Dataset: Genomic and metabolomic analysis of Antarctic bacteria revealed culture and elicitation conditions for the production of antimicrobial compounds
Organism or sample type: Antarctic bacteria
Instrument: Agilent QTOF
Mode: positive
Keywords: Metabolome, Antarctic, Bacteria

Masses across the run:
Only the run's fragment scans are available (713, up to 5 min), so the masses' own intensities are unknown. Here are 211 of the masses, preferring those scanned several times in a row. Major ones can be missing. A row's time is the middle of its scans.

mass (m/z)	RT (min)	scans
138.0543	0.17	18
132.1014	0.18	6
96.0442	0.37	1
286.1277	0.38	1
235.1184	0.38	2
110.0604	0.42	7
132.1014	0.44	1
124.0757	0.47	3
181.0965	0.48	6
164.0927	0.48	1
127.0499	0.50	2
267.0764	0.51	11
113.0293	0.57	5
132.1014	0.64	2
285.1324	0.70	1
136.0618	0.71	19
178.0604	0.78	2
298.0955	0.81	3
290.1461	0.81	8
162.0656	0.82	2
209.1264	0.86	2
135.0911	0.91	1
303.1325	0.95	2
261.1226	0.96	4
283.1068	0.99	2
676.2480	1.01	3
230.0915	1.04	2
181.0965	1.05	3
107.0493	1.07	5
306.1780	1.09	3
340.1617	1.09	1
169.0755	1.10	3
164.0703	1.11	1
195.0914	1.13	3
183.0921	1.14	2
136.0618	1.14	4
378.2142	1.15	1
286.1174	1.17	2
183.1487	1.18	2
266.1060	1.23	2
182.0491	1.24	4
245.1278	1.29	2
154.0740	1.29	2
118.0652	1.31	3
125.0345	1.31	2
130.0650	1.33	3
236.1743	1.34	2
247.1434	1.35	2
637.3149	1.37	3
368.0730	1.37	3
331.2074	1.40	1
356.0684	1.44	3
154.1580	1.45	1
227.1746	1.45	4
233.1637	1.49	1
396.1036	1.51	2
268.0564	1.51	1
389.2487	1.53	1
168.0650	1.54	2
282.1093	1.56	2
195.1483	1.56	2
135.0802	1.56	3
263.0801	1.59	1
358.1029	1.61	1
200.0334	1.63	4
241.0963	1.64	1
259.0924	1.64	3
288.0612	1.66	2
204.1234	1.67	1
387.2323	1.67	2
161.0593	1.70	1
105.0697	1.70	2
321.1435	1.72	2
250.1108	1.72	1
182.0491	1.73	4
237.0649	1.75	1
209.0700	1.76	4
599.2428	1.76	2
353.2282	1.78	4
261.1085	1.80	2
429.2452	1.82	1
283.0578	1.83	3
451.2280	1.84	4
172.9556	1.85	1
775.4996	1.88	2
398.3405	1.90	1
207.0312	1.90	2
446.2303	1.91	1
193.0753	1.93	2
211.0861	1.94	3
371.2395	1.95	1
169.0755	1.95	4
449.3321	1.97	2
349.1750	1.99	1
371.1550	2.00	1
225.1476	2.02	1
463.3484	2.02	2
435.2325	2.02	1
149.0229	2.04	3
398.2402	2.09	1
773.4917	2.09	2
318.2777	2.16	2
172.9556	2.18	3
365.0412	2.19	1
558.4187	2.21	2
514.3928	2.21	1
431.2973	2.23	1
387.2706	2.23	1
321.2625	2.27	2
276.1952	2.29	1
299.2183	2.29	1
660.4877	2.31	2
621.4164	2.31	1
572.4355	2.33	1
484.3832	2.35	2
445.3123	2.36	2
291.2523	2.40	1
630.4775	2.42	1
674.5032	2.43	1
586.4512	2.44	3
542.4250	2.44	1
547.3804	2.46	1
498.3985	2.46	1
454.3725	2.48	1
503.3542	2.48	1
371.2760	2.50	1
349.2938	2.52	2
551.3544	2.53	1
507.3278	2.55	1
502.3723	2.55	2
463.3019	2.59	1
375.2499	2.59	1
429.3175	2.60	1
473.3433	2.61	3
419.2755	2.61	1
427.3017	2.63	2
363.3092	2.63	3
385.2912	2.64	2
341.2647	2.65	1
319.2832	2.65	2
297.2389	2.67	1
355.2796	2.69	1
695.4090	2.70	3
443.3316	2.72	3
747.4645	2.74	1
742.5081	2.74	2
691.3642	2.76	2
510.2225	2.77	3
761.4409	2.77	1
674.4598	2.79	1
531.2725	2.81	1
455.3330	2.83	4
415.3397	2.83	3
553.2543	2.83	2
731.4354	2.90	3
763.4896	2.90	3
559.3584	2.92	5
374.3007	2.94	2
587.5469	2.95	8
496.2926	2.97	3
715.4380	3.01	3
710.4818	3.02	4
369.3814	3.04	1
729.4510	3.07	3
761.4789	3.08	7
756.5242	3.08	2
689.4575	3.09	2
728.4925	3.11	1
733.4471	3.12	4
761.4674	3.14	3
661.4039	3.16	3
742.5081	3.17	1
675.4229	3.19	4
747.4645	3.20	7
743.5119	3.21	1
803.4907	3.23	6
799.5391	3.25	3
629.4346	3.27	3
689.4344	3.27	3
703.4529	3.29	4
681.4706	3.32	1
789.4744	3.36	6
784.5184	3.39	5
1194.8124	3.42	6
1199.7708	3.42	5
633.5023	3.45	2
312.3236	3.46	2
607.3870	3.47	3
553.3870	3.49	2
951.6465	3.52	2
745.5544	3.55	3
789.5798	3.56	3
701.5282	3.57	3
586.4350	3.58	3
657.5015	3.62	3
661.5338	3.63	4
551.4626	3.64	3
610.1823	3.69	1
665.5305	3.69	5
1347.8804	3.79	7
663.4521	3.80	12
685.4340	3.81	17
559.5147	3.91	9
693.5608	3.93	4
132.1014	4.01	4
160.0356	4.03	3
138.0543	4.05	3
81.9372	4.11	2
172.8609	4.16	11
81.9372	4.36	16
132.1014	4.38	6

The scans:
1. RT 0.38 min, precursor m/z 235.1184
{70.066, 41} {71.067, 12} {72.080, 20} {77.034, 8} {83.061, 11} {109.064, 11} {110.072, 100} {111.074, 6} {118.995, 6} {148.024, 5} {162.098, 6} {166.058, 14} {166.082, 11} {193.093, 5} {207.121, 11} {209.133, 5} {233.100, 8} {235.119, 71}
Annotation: [M+H]+ of C11H14N4O2; best candidate, uncertain: Cyclo(his-pro), O=C1C(Cc2cnc[nH]2)N=C(O)C2CCCN12. Estimated probability 0.58.
Peak assignments: 70.066 = C4H8N+; 72.080 = C4H10N+; 83.061 = C4H7N2+; 109.064 = C7H9O+; 110.072 = C5H8N3+; 207.121 = C10H15N4O+; 235.119 = C11H15N4O2+ (precursor)
Structure candidates for C11H14N4O2 [M+H]+, most likely first: Cyclo(his-pro), O=C1C(Cc2cnc[nH]2)N=C(O)C2CCCN12 0.58; none of these 0.42

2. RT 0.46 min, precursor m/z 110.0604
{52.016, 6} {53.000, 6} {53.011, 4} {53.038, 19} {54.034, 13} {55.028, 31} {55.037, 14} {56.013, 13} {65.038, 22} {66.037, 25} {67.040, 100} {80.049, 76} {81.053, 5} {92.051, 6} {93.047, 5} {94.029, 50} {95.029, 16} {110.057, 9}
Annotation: Likely formula C6H7NO ([M+H]+, ion C6H8NO+). Estimated probability 0.97. Likely class: Pyridines and derivatives.
Peak assignments: 53.038 = C4H5+; 54.034 = C3H4N+; 56.013 = C2H2NO+; 65.038 = C5H5+; 80.049 = C5H6N+; 94.029 = C5H4NO+
Structure candidates for C6H7NO [M+H]+, most likely first: 6-Methyl-3-hydroxypyridine, Cc1ccc(O)cn1 0.17; 3-Hydroxy-2-methylpyridine, Cc1ncccc1O 0.03; none of these 0.80

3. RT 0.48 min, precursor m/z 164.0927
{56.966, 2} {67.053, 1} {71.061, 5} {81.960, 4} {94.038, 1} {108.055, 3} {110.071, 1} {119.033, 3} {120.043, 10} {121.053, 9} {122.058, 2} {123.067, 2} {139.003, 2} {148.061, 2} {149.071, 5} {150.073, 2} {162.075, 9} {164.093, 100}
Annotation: [M+H]+ of C7H9N5; best candidate, uncertain: 6-dimethylaminopurine, CN(C)c1ncnc2nc[nH]c12.

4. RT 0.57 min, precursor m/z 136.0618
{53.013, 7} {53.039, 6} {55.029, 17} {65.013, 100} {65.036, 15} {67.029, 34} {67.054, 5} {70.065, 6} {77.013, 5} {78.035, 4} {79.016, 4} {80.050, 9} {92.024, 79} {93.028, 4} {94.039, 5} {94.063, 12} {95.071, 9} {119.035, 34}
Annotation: [M+H]+ of C5H5N5. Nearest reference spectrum Adenine, Nc1ncnc2[nH]cnc12; the fit is partial, so an isomer is as likely.
Peak assignments: 53.013 = C2HN2+; 55.029 = C2H3N2+; 65.013 = C3HN2+; 67.029 = C3H3N2+; 77.013 = C4HN2+; 92.024 = C4H2N3+; 94.039 = C4H4N3+; 119.035 = C5H3N4+

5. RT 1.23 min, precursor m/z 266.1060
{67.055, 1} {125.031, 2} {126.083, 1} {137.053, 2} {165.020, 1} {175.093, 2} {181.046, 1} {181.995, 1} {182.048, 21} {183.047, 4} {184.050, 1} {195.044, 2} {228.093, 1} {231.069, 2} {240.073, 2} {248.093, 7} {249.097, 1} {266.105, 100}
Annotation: Likely CSc1nc(NCC=C(C)CO)c2[nH]cnc2n1 (C11H15N5OS, [M+H]+). Estimated probability 0.76.
Peak assignments: 182.048 = C6H8N5S+ (piece *Nc1nc(SC)nc2nc[nH]c12); 231.069 = C11H11N4S+; 248.093 = C11H14N5S+; 266.105 = C11H16N5OS+ (precursor)
Structure candidates for C11H15N5OS [M+H]+, most likely first: CSc1nc(NCC=C(C)CO)c2[nH]cnc2n1 0.76; none of these 0.24

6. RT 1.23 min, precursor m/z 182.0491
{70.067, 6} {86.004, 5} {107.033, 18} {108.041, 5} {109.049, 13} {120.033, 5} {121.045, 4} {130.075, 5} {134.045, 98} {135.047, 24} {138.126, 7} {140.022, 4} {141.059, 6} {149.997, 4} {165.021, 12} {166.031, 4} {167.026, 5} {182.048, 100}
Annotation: [M+H]+ of C6H7N5S; a weak lead is 6-Methylthioguanine, CSc1nc(N)nc2[nH]cnc12 or something close to it. Estimated probability 0.61.
Peak assignments: 107.033 = C4H3N4+; 109.049 = C4H5N4+; 134.045 = C5H4N5+; 165.021 = C6H5N4S+; 182.048 = C6H8N5S+ (precursor)
Structure candidates for C6H7N5S [M+H]+, most likely first: 6-Methylthioguanine, CSc1nc(N)nc2[nH]cnc12 0.35; 2-methylsulfanyl-7H-purin-6-amine, CSc1nc(N)c2[nH]cnc2n1 0.10; none of these 0.55

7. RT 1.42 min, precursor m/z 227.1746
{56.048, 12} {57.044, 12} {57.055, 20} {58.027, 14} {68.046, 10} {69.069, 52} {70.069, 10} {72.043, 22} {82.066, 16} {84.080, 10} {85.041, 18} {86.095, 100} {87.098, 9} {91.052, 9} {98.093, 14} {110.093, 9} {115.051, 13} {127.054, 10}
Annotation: Likely formula C12H22N2O2 ([M+H]+, ion C12H23N2O2+). Estimated probability 0.95.
Peak assignments: 56.048 = C3H6N+; 57.044 = C2H5N2+; 58.027 = C2H4NO+; 69.069 = C5H9+; 72.043 = C3H6NO+; 82.066 = C5H8N+; 84.080 = C5H10N+; 85.041 = C3H5N2O+; 86.095 = C5H12N+; 115.051 = C4H7N2O2+

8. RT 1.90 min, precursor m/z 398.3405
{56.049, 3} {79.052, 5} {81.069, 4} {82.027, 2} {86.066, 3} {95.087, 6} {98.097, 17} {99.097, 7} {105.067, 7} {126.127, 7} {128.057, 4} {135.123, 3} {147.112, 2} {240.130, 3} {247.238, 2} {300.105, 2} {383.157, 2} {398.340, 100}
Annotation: [M+H]+ of C27H43NO; best candidate, uncertain: Solanidine, CC1CCC2C(C)C3C(CC4C5CC=C6CC(O)CCC6(C)C5CCC43C)N2C1.

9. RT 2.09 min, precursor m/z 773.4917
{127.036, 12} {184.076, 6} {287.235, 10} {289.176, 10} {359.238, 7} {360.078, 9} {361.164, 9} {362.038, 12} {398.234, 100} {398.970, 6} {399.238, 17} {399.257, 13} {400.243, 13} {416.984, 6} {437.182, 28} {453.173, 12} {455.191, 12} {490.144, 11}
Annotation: [2M+Na]+ of C21H33N3O3; best candidate, uncertain: CC(C)(C)C(=O)Nc1cc(NC(=O)C(C)(C)C)cc(NC(=O)C(C)(C)C)c1. Another ion of the same compound would help confirm this. Estimated probability 0.65.
Peak assignments: 184.076 = C12H10NO+

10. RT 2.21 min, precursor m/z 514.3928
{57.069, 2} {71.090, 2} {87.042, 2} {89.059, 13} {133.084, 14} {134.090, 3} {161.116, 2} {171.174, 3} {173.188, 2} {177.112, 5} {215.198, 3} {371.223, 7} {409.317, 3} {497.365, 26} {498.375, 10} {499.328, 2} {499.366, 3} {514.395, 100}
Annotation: [M+NH4]+ of C25H52O9; best candidate, uncertain: CCCCCCCCCOCCOCCOCCOCCOCCOCCOCCOCCO. Estimated probability 0.51.
Peak assignments: 57.069 = C4H9+; 89.059 = C4H9O2+; 133.084 = C6H13O3+; 161.116 = C8H17O3+; 171.174 = C11H23O+; 173.188 = C11H25O+; 177.112 = C8H17O4+; 371.223 = C16H35O9+; 409.317 = C21H45O7+; 497.365 = C25H53O9+; 514.395 = C25H56NO9+ (precursor)
Structure candidates for C25H52O9 [M+NH4]+, most likely first: CCCCCCCCCOCCOCCOCCOCCOCCOCCOCCOCCO 0.51; none of these 0.49

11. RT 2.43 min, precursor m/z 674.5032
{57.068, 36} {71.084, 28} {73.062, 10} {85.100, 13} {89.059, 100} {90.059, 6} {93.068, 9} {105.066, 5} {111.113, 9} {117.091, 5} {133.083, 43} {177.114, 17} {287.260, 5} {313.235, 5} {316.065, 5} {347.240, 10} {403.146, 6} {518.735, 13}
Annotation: [M+NH4]+ of C33H68O12; a weak lead is CCCCCCCCCCCOCCOCCOCCOCCOCCOCCOCCOCCOCCOCCOCCO or something close to it. Estimated probability 0.63.
Peak assignments: 57.068 = C4H9+; 71.084 = C5H11+; 85.100 = C6H13+; 89.059 = C4H9O2+; 93.068 = C7H9+; 117.091 = C6H13O2+; 313.235 = C18H33O4+; 347.240 = C18H35O6+

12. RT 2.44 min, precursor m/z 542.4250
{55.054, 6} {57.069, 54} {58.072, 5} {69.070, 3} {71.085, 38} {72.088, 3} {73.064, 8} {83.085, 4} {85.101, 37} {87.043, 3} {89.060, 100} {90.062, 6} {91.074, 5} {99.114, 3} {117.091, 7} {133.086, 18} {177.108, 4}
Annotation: [M+NH4]+ of C27H56O9; a weak lead is CCCCCCCCCCCOCCOCCOCCOCCOCCOCCOCCOCCO or something close to it. Estimated probability 0.59.
Peak assignments: 55.054 = C4H7+; 57.069 = C4H9+; 71.085 = C5H11+; 73.064 = C4H9O+; 85.101 = C6H13+; 89.060 = C4H9O2+; 91.074 = C4H11O2+; 117.091 = C6H13O2+; 133.086 = C6H13O3+

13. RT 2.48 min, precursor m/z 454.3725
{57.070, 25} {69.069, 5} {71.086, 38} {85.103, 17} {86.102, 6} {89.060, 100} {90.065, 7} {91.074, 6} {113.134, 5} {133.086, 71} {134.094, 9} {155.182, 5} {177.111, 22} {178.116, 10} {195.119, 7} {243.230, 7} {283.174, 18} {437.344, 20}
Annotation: [M+NH4]+ of C23H48O7; a weak lead is CCCCCCCCCCCOCCOCCOCCOCCOCCOCCO or something close to it. Estimated probability 0.65.
Peak assignments: 57.070 = C4H9+; 69.069 = C5H9+; 71.086 = C5H11+; 89.060 = C4H9O2+; 91.074 = C4H11O2+; 113.134 = C8H17+; 133.086 = C6H13O3+; 177.111 = C8H17O4+; 243.230 = C15H31O2+; 283.174 = C12H27O7+; 437.344 = C23H49O7+

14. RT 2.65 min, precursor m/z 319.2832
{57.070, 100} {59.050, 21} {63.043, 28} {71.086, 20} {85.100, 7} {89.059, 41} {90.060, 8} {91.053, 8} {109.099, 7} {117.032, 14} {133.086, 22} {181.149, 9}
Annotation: Formula C18H38O4, ion [M+H]+. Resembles Triethylene Glycol Monododecyl Ether (C(COCCOCCO)OCCCCCCCCCCCC) but not peak for peak; possibly an isomer. Chain isomers are possible.
Peak assignments: 57.070 = C4H9+; 59.050 = C3H7O+; 71.086 = C5H11+; 85.100 = C6H13+

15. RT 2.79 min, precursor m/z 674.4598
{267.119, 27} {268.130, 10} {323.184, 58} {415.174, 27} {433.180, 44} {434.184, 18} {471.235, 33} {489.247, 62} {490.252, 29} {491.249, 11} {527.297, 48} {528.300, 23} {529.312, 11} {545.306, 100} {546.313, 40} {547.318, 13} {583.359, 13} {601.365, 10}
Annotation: Likely CC(C)(C)c1cc(CCC(=O)OCC(CO)(CO)COC(=O)CCc2cc(C(C)(C)C)c(O)c(C(C)(C)C)c2)cc(C(C)(C)C)c1O (C39H60O8, [M+NH4]+). Estimated probability 0.73.
Peak assignments: 267.119 = C14H19O5+; 268.130 = C17H18NO2+; 323.184 = C18H27O5+; 433.180 = C23H29O8+; 489.247 = C27H37O8+; 529.312 = C31H45O7+; 545.306 = C31H45O8+; 601.365 = C35H53O8+
Structure candidates for C39H60O8 [M+NH4]+, most likely first: CC(C)(C)c1cc(CCC(=O)OCC(CO)(CO)COC(=O)CCc2cc(C(C)(C)C)c(O)c(C(C)(C)C)c2)cc(C(C)(C)C)c1O 0.73; none of these 0.27

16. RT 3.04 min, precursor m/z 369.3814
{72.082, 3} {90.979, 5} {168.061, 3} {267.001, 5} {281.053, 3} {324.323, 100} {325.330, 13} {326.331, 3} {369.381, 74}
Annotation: [M+H]+ of C23H48N2O; probably Stearamidopropyl dimethylamine, CCCCCCCCCCCCCCCCCC(=O)NCCCN(C)C or a near isomer. Estimated probability 0.77.
Peak assignments: 324.323 = C21H42NO+; 369.381 = C23H49N2O+ (precursor)

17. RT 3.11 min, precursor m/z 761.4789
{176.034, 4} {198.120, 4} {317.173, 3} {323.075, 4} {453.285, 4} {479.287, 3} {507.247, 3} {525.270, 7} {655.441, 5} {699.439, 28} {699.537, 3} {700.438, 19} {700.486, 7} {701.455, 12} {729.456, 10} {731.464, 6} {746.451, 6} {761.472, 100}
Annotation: [M+Na]+ of C41H70O11; a weak lead is COCC1(O)OC(C2CC(C)C(C3(C)CCC(C4(C)CC(C)C5(OC(CC6CCC(C)C(C(C)C(=O)O)O6)CC(OC)C5C)O4)O3)O2)C(C)CC1C or something close to it. Another ion of the same compound would help confirm this. Estimated probability 0.51.
Peak assignments: 479.287 = C23H43O10+; 701.455 = C39H66NaO9+; 729.456 = C40H66NaO10+; 731.464 = C40H68NaO10+; 761.472 = C41H70NaO11+ (precursor)

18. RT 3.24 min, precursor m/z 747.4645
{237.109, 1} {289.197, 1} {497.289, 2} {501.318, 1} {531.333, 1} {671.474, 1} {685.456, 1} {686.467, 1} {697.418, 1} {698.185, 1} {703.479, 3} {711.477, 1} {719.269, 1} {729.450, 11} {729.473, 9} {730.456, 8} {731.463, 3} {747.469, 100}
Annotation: Likely formula C40H68O11 ([M+Na]+, ion C40H68NaO11+). Estimated probability 0.82.
Peak assignments: 237.109 = C11H18NaO4+; 531.333 = C31H47O7+; 703.479 = C39H68NaO9+; 729.450 = C40H66NaO10+; 747.469 = C40H68NaO11+ (precursor)
Structure candidates for C40H68O11 [M+Na]+, most likely first: Nigericin, COC1CC(CC2CCC(C)C(C(C)C(=O)O)O2)OC2(OC(C)(C3CCC(C)(C4OC(C5OC(O)(CO)C(C)CC5C)CC4C)O3)CC2C)C1C 0.39; none of these 0.61

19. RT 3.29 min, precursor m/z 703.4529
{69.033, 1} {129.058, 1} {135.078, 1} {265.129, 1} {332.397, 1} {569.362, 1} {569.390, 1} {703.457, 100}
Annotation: Likely formula C42H64O7 ([M+Na]+, ion C42H64NaO7+). A better scan would help confirm this. Estimated probability 0.77.
Peak assignments: 69.033 = C4H5O+; 135.078 = C7H12NaO+; 265.129 = C11H21O7+; 569.362 = C36H50NaO4+; 569.390 = C37H54NaO3+; 703.457 = C42H64NaO7+ (precursor)
Structure candidates for C42H64O7 [M+Na]+, most likely first: CCCCCCCCCCCCCCCCCC(=O)OCC(O)C1OC(c2ccc(C)c(C)c2)OC2COC(c3ccc(C)c(C)c3)OC21 0.35; none of these 0.65

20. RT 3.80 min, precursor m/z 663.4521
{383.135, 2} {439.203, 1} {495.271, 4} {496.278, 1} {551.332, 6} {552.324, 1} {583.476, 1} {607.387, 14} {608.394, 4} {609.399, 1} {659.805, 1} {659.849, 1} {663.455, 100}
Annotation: [M+H]+ of Tris(2,4-di-tert-butylphenyl)phosphate (C42H63O4P); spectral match. CC(C)(C)c1ccc(OP(=O)(Oc2ccc(C(C)(C)C)cc2C(C)(C)C)Oc2ccc(C(C)(C)C)cc2C(C)(C)C)c(C(C)(C)C)c1.
Peak assignments: 439.203 = C26H32O4P+; 551.332 = C34H48O4P+; 607.387 = C38H56O4P+; 663.455 = C42H64O4P+ (precursor)

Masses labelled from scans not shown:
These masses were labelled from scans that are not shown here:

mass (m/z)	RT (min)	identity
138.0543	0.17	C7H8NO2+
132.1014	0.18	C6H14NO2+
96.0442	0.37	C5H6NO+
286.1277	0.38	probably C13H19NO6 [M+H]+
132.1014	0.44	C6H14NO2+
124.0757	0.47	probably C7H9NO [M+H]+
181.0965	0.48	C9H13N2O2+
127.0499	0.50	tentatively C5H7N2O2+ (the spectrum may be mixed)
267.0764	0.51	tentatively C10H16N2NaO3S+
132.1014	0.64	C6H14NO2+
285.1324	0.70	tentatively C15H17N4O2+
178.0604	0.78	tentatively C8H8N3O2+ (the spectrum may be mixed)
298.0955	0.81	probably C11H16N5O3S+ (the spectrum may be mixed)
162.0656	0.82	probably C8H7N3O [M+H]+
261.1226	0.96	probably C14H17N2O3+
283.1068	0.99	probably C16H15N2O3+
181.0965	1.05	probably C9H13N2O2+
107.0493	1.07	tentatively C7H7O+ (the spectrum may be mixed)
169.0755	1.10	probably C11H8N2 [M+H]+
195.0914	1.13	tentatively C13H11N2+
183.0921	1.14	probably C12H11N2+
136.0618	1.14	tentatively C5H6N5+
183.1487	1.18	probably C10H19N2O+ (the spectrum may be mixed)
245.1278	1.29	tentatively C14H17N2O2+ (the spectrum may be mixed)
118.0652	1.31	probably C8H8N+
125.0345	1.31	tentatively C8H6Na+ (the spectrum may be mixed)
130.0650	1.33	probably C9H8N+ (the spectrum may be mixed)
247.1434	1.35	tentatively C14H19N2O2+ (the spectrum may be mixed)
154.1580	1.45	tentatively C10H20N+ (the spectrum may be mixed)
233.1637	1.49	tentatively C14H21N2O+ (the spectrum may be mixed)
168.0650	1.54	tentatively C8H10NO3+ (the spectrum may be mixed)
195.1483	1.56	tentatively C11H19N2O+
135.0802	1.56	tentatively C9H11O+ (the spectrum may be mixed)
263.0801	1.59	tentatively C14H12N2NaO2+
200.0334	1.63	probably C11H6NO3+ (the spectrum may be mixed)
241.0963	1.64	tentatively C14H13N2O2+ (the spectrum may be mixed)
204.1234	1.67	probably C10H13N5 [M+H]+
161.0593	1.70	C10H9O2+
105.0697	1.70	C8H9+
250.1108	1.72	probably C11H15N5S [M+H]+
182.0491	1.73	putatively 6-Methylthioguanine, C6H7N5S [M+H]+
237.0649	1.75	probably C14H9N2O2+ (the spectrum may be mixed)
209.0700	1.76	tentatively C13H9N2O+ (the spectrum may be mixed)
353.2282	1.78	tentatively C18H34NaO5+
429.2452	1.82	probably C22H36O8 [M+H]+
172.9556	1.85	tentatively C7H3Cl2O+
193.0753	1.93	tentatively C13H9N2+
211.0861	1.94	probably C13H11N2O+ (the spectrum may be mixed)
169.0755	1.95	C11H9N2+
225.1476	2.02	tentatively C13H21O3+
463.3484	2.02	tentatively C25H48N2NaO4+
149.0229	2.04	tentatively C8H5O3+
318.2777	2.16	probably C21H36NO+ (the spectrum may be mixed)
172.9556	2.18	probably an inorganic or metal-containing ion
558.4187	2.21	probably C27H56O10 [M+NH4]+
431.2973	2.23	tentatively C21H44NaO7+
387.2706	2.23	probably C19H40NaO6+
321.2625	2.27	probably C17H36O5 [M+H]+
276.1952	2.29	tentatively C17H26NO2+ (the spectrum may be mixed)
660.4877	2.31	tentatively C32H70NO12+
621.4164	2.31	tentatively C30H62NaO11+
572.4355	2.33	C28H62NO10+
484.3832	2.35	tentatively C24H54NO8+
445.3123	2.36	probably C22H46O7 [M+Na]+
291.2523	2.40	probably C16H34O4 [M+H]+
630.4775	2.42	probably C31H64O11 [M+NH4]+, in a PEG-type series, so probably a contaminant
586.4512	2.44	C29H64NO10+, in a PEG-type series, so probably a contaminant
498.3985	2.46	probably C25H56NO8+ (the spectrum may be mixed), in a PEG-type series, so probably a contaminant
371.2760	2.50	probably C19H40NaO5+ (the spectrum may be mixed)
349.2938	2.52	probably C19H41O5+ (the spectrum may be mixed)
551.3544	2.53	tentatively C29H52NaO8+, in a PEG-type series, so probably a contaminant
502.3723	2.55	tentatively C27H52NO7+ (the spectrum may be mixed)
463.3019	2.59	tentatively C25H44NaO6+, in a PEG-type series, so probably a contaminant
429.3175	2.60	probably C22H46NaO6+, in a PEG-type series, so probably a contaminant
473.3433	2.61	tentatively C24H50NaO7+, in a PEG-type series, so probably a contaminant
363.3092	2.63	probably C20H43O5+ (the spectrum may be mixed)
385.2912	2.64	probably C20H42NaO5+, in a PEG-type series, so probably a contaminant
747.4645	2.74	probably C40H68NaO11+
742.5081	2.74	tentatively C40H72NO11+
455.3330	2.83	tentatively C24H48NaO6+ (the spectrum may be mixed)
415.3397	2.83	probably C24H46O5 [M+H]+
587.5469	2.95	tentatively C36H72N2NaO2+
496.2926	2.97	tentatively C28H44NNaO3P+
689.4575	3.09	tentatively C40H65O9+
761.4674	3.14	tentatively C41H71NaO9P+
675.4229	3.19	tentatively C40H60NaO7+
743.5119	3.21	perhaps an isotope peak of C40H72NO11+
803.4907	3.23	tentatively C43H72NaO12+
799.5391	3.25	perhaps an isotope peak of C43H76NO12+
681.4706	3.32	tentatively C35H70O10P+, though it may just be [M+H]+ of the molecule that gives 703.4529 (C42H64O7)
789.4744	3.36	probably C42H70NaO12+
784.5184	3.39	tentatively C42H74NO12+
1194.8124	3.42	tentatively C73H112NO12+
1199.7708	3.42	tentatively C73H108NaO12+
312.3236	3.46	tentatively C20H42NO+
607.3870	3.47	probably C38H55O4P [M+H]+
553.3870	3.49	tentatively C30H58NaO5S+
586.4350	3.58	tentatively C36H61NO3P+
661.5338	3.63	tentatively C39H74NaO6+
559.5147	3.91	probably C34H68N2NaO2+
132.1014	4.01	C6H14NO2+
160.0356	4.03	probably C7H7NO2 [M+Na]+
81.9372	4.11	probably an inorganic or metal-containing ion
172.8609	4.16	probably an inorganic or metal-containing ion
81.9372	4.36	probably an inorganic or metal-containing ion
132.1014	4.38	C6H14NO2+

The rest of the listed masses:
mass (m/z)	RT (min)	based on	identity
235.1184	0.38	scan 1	tentatively Cyclo(his-pro), C11H14N4O2 [M+H]+
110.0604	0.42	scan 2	probably C6H7NO [M+H]+
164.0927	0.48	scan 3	tentatively 6-dimethylaminopurine, C7H9N5 [M+H]+
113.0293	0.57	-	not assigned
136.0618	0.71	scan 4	tentatively Adenine or an isomer, C5H5N5 [M+H]+
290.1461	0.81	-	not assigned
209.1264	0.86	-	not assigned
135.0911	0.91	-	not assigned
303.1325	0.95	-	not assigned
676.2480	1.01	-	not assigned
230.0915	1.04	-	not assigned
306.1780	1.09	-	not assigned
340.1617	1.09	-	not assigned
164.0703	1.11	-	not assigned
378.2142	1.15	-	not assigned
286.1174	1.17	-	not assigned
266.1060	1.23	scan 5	likely CSc1nc(NCC=C(C)CO)c2[nH]cnc2n1, C11H15N5OS [M+H]+
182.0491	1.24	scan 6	tentatively 6-Methylthioguanine or an isomer, C6H7N5S [M+H]+
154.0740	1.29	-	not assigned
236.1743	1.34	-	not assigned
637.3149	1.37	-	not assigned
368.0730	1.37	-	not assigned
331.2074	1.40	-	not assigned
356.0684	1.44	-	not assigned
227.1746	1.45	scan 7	probably C12H22N2O2 [M+H]+
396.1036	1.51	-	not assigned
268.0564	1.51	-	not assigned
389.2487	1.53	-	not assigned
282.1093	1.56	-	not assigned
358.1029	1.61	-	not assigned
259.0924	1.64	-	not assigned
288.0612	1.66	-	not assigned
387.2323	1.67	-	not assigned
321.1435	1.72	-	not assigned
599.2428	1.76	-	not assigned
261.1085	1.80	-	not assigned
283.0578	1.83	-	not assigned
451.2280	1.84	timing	probably [M+Na]+ of the molecule that gives 429.2452 (C22H36O8)
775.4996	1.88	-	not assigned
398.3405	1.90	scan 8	tentatively Solanidine, C27H43NO [M+H]+
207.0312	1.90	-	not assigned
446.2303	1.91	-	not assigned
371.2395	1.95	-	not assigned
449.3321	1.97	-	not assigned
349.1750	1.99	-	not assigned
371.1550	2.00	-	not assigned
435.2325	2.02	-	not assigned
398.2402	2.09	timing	probably [M+Na]+ of the molecule that gives 773.4917 (C21H33N3O3), usually a lab contaminant
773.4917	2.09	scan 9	tentatively CC(C)(C)C(=O)Nc1cc(NC(=O)C(C)(C)C)cc(NC(=O)C(C)(C)C)c1, C21H33N3O3 [2M+Na]+, usually a lab contaminant
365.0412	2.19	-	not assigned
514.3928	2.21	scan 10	tentatively CCCCCCCCCOCCOCCOCCOCCOCCOCCOCCOCCO, C25H52O9 [M+NH4]+, usually a lab contaminant
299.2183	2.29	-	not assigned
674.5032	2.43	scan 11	tentatively CCCCCCCCCCCOCCOCCOCCOCCOCCOCCOCCOCCOCCOCCOCCO or an isomer, C33H68O12 [M+NH4]+, usually a lab contaminant
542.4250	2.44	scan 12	tentatively CCCCCCCCCCCOCCOCCOCCOCCOCCOCCOCCOCCO or an isomer, C27H56O9 [M+NH4]+, usually a lab contaminant
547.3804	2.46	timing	probably [M+Na]+ of the molecule that gives 542.4250 (tentatively CCCCCCCCCCCOCCOCCOCCOCCOCCOCCOCCOCCO or an isomer), usually a lab contaminant
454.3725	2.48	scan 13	tentatively CCCCCCCCCCCOCCOCCOCCOCCOCCOCCO or an isomer, C23H48O7 [M+NH4]+, usually a lab contaminant
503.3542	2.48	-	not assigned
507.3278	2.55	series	probably an ethoxylated polymer, in a series with steps of C2H4O
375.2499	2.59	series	probably an ethoxylated polymer, in a series with steps of C2H4O
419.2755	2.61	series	probably an ethoxylated polymer, in a series with steps of C2H4O
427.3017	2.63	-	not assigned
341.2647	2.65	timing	probably [M+Na]+ of the molecule that gives 319.2832 (tentatively Triethylene Glycol Monododecyl Ether or an isomer), usually a lab contaminant
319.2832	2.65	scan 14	tentatively Triethylene Glycol Monododecyl Ether or an isomer, C18H38O4 [M+H]+, usually a lab contaminant
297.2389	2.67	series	probably an ethoxylated polymer, in a series with steps of C2H4O
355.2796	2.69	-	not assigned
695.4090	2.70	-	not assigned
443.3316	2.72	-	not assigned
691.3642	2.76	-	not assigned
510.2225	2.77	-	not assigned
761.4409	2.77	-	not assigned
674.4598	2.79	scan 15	likely CC(C)(C)c1cc(CCC(=O)OCC(CO)(CO)COC(=O)CCc2cc(C(C)(C)C)c(O)c(C(C)(C)C)c2)cc(C(C)(C)C)c1O, C39H60O8 [M+NH4]+, usually a lab contaminant
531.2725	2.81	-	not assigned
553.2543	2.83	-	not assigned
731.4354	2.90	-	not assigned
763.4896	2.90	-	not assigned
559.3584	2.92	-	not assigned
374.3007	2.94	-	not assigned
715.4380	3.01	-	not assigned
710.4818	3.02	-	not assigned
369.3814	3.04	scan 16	likely Stearamidopropyl dimethylamine or an isomer, C23H48N2O [M+H]+, usually a lab contaminant
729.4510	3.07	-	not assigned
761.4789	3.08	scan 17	tentatively COCC1(O)OC(C2CC(C)C(C3(C)CCC(C4(C)CC(C)C5(OC(CC6CCC(C)C(C(C)C(=O)O)O6)CC(OC)C5C)O4)O3)O2)C(C)CC1C or an isomer, C41H70O11 [M+Na]+
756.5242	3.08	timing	probably [M+NH4]+ of the molecule that gives 761.4789 (C41H70O11)
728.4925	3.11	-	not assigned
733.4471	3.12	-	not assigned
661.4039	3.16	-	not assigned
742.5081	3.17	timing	probably [M+NH4]+ of the molecule that gives 747.4645 (C40H68O11)
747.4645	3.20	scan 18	probably C40H68O11 [M+Na]+
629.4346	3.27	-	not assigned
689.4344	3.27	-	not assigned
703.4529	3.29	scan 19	probably C42H64O7 [M+Na]+
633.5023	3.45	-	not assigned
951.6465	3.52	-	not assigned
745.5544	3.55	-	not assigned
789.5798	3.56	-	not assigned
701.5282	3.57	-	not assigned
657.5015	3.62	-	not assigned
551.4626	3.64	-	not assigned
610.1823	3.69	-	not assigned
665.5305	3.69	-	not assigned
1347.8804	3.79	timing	probably [2M+Na]+ of the molecule that gives 663.4521 (putatively Tris(2,4-di-tert-butylphenyl)phosphate), usually a lab contaminant
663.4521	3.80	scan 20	putatively Tris(2,4-di-tert-butylphenyl)phosphate, C42H63O4P [M+H]+, usually a lab contaminant
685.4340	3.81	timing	probably [M+Na]+ of the molecule that gives 663.4521 (putatively Tris(2,4-di-tert-butylphenyl)phosphate), usually a lab contaminant
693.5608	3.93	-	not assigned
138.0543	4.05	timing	probably [M+H]+ of the molecule that gives 160.0356 (C7H7NO2)

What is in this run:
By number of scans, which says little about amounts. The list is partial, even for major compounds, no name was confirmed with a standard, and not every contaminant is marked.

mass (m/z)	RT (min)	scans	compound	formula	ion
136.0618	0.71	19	tentatively Adenine or an isomer	C5H5N5	[M+H]+
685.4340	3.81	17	putatively Tris(2,4-di-tert-butylphenyl)phosphate, usually a lab contaminant	C42H63O4P	probably [M+Na]+
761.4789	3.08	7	tentatively COCC1(O)OC(C2CC(C)C(C3(C)CCC(C4(C)CC(C)C5(OC(CC6CCC(C)C(C(C)C(=O)O)O6)CC(OC)C5C)O4)O3)O2)C(C)CC1C or an isomer	C41H70O11	[M+Na]+
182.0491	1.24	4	tentatively 6-Methylthioguanine or an isomer	C6H7N5S	[M+H]+
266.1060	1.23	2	likely CSc1nc(NCC=C(C)CO)c2[nH]cnc2n1	C11H15N5OS	[M+H]+
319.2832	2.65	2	tentatively Triethylene Glycol Monododecyl Ether or an isomer, usually a lab contaminant	C18H38O4	[M+H]+
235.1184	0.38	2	tentatively Cyclo(his-pro)	C11H14N4O2	[M+H]+
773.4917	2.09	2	tentatively CC(C)(C)C(=O)Nc1cc(NC(=O)C(C)(C)C)cc(NC(=O)C(C)(C)C)c1, usually a lab contaminant	C21H33N3O3	[2M+Na]+
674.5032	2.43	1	tentatively CCCCCCCCCCCOCCOCCOCCOCCOCCOCCOCCOCCOCCOCCOCCO or an isomer, usually a lab contaminant	C33H68O12	[M+NH4]+
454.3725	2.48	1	tentatively CCCCCCCCCCCOCCOCCOCCOCCOCCOCCO or an isomer, usually a lab contaminant	C23H48O7	[M+NH4]+
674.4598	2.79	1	likely CC(C)(C)c1cc(CCC(=O)OCC(CO)(CO)COC(=O)CCc2cc(C(C)(C)C)c(O)c(C(C)(C)C)c2)cc(C(C)(C)C)c1O, usually a lab contaminant	C39H60O8	[M+NH4]+
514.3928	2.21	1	tentatively CCCCCCCCCOCCOCCOCCOCCOCCOCCOCCOCCO, usually a lab contaminant	C25H52O9	[M+NH4]+
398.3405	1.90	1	tentatively Solanidine	C27H43NO	[M+H]+
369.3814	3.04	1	likely Stearamidopropyl dimethylamine or an isomer, usually a lab contaminant	C23H48N2O	[M+H]+
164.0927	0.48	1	tentatively 6-dimethylaminopurine	C7H9N5	[M+H]+
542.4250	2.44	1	tentatively CCCCCCCCCCCOCCOCCOCCOCCOCCOCCOCCOCCO or an isomer, usually a lab contaminant	C27H56O9	[M+NH4]+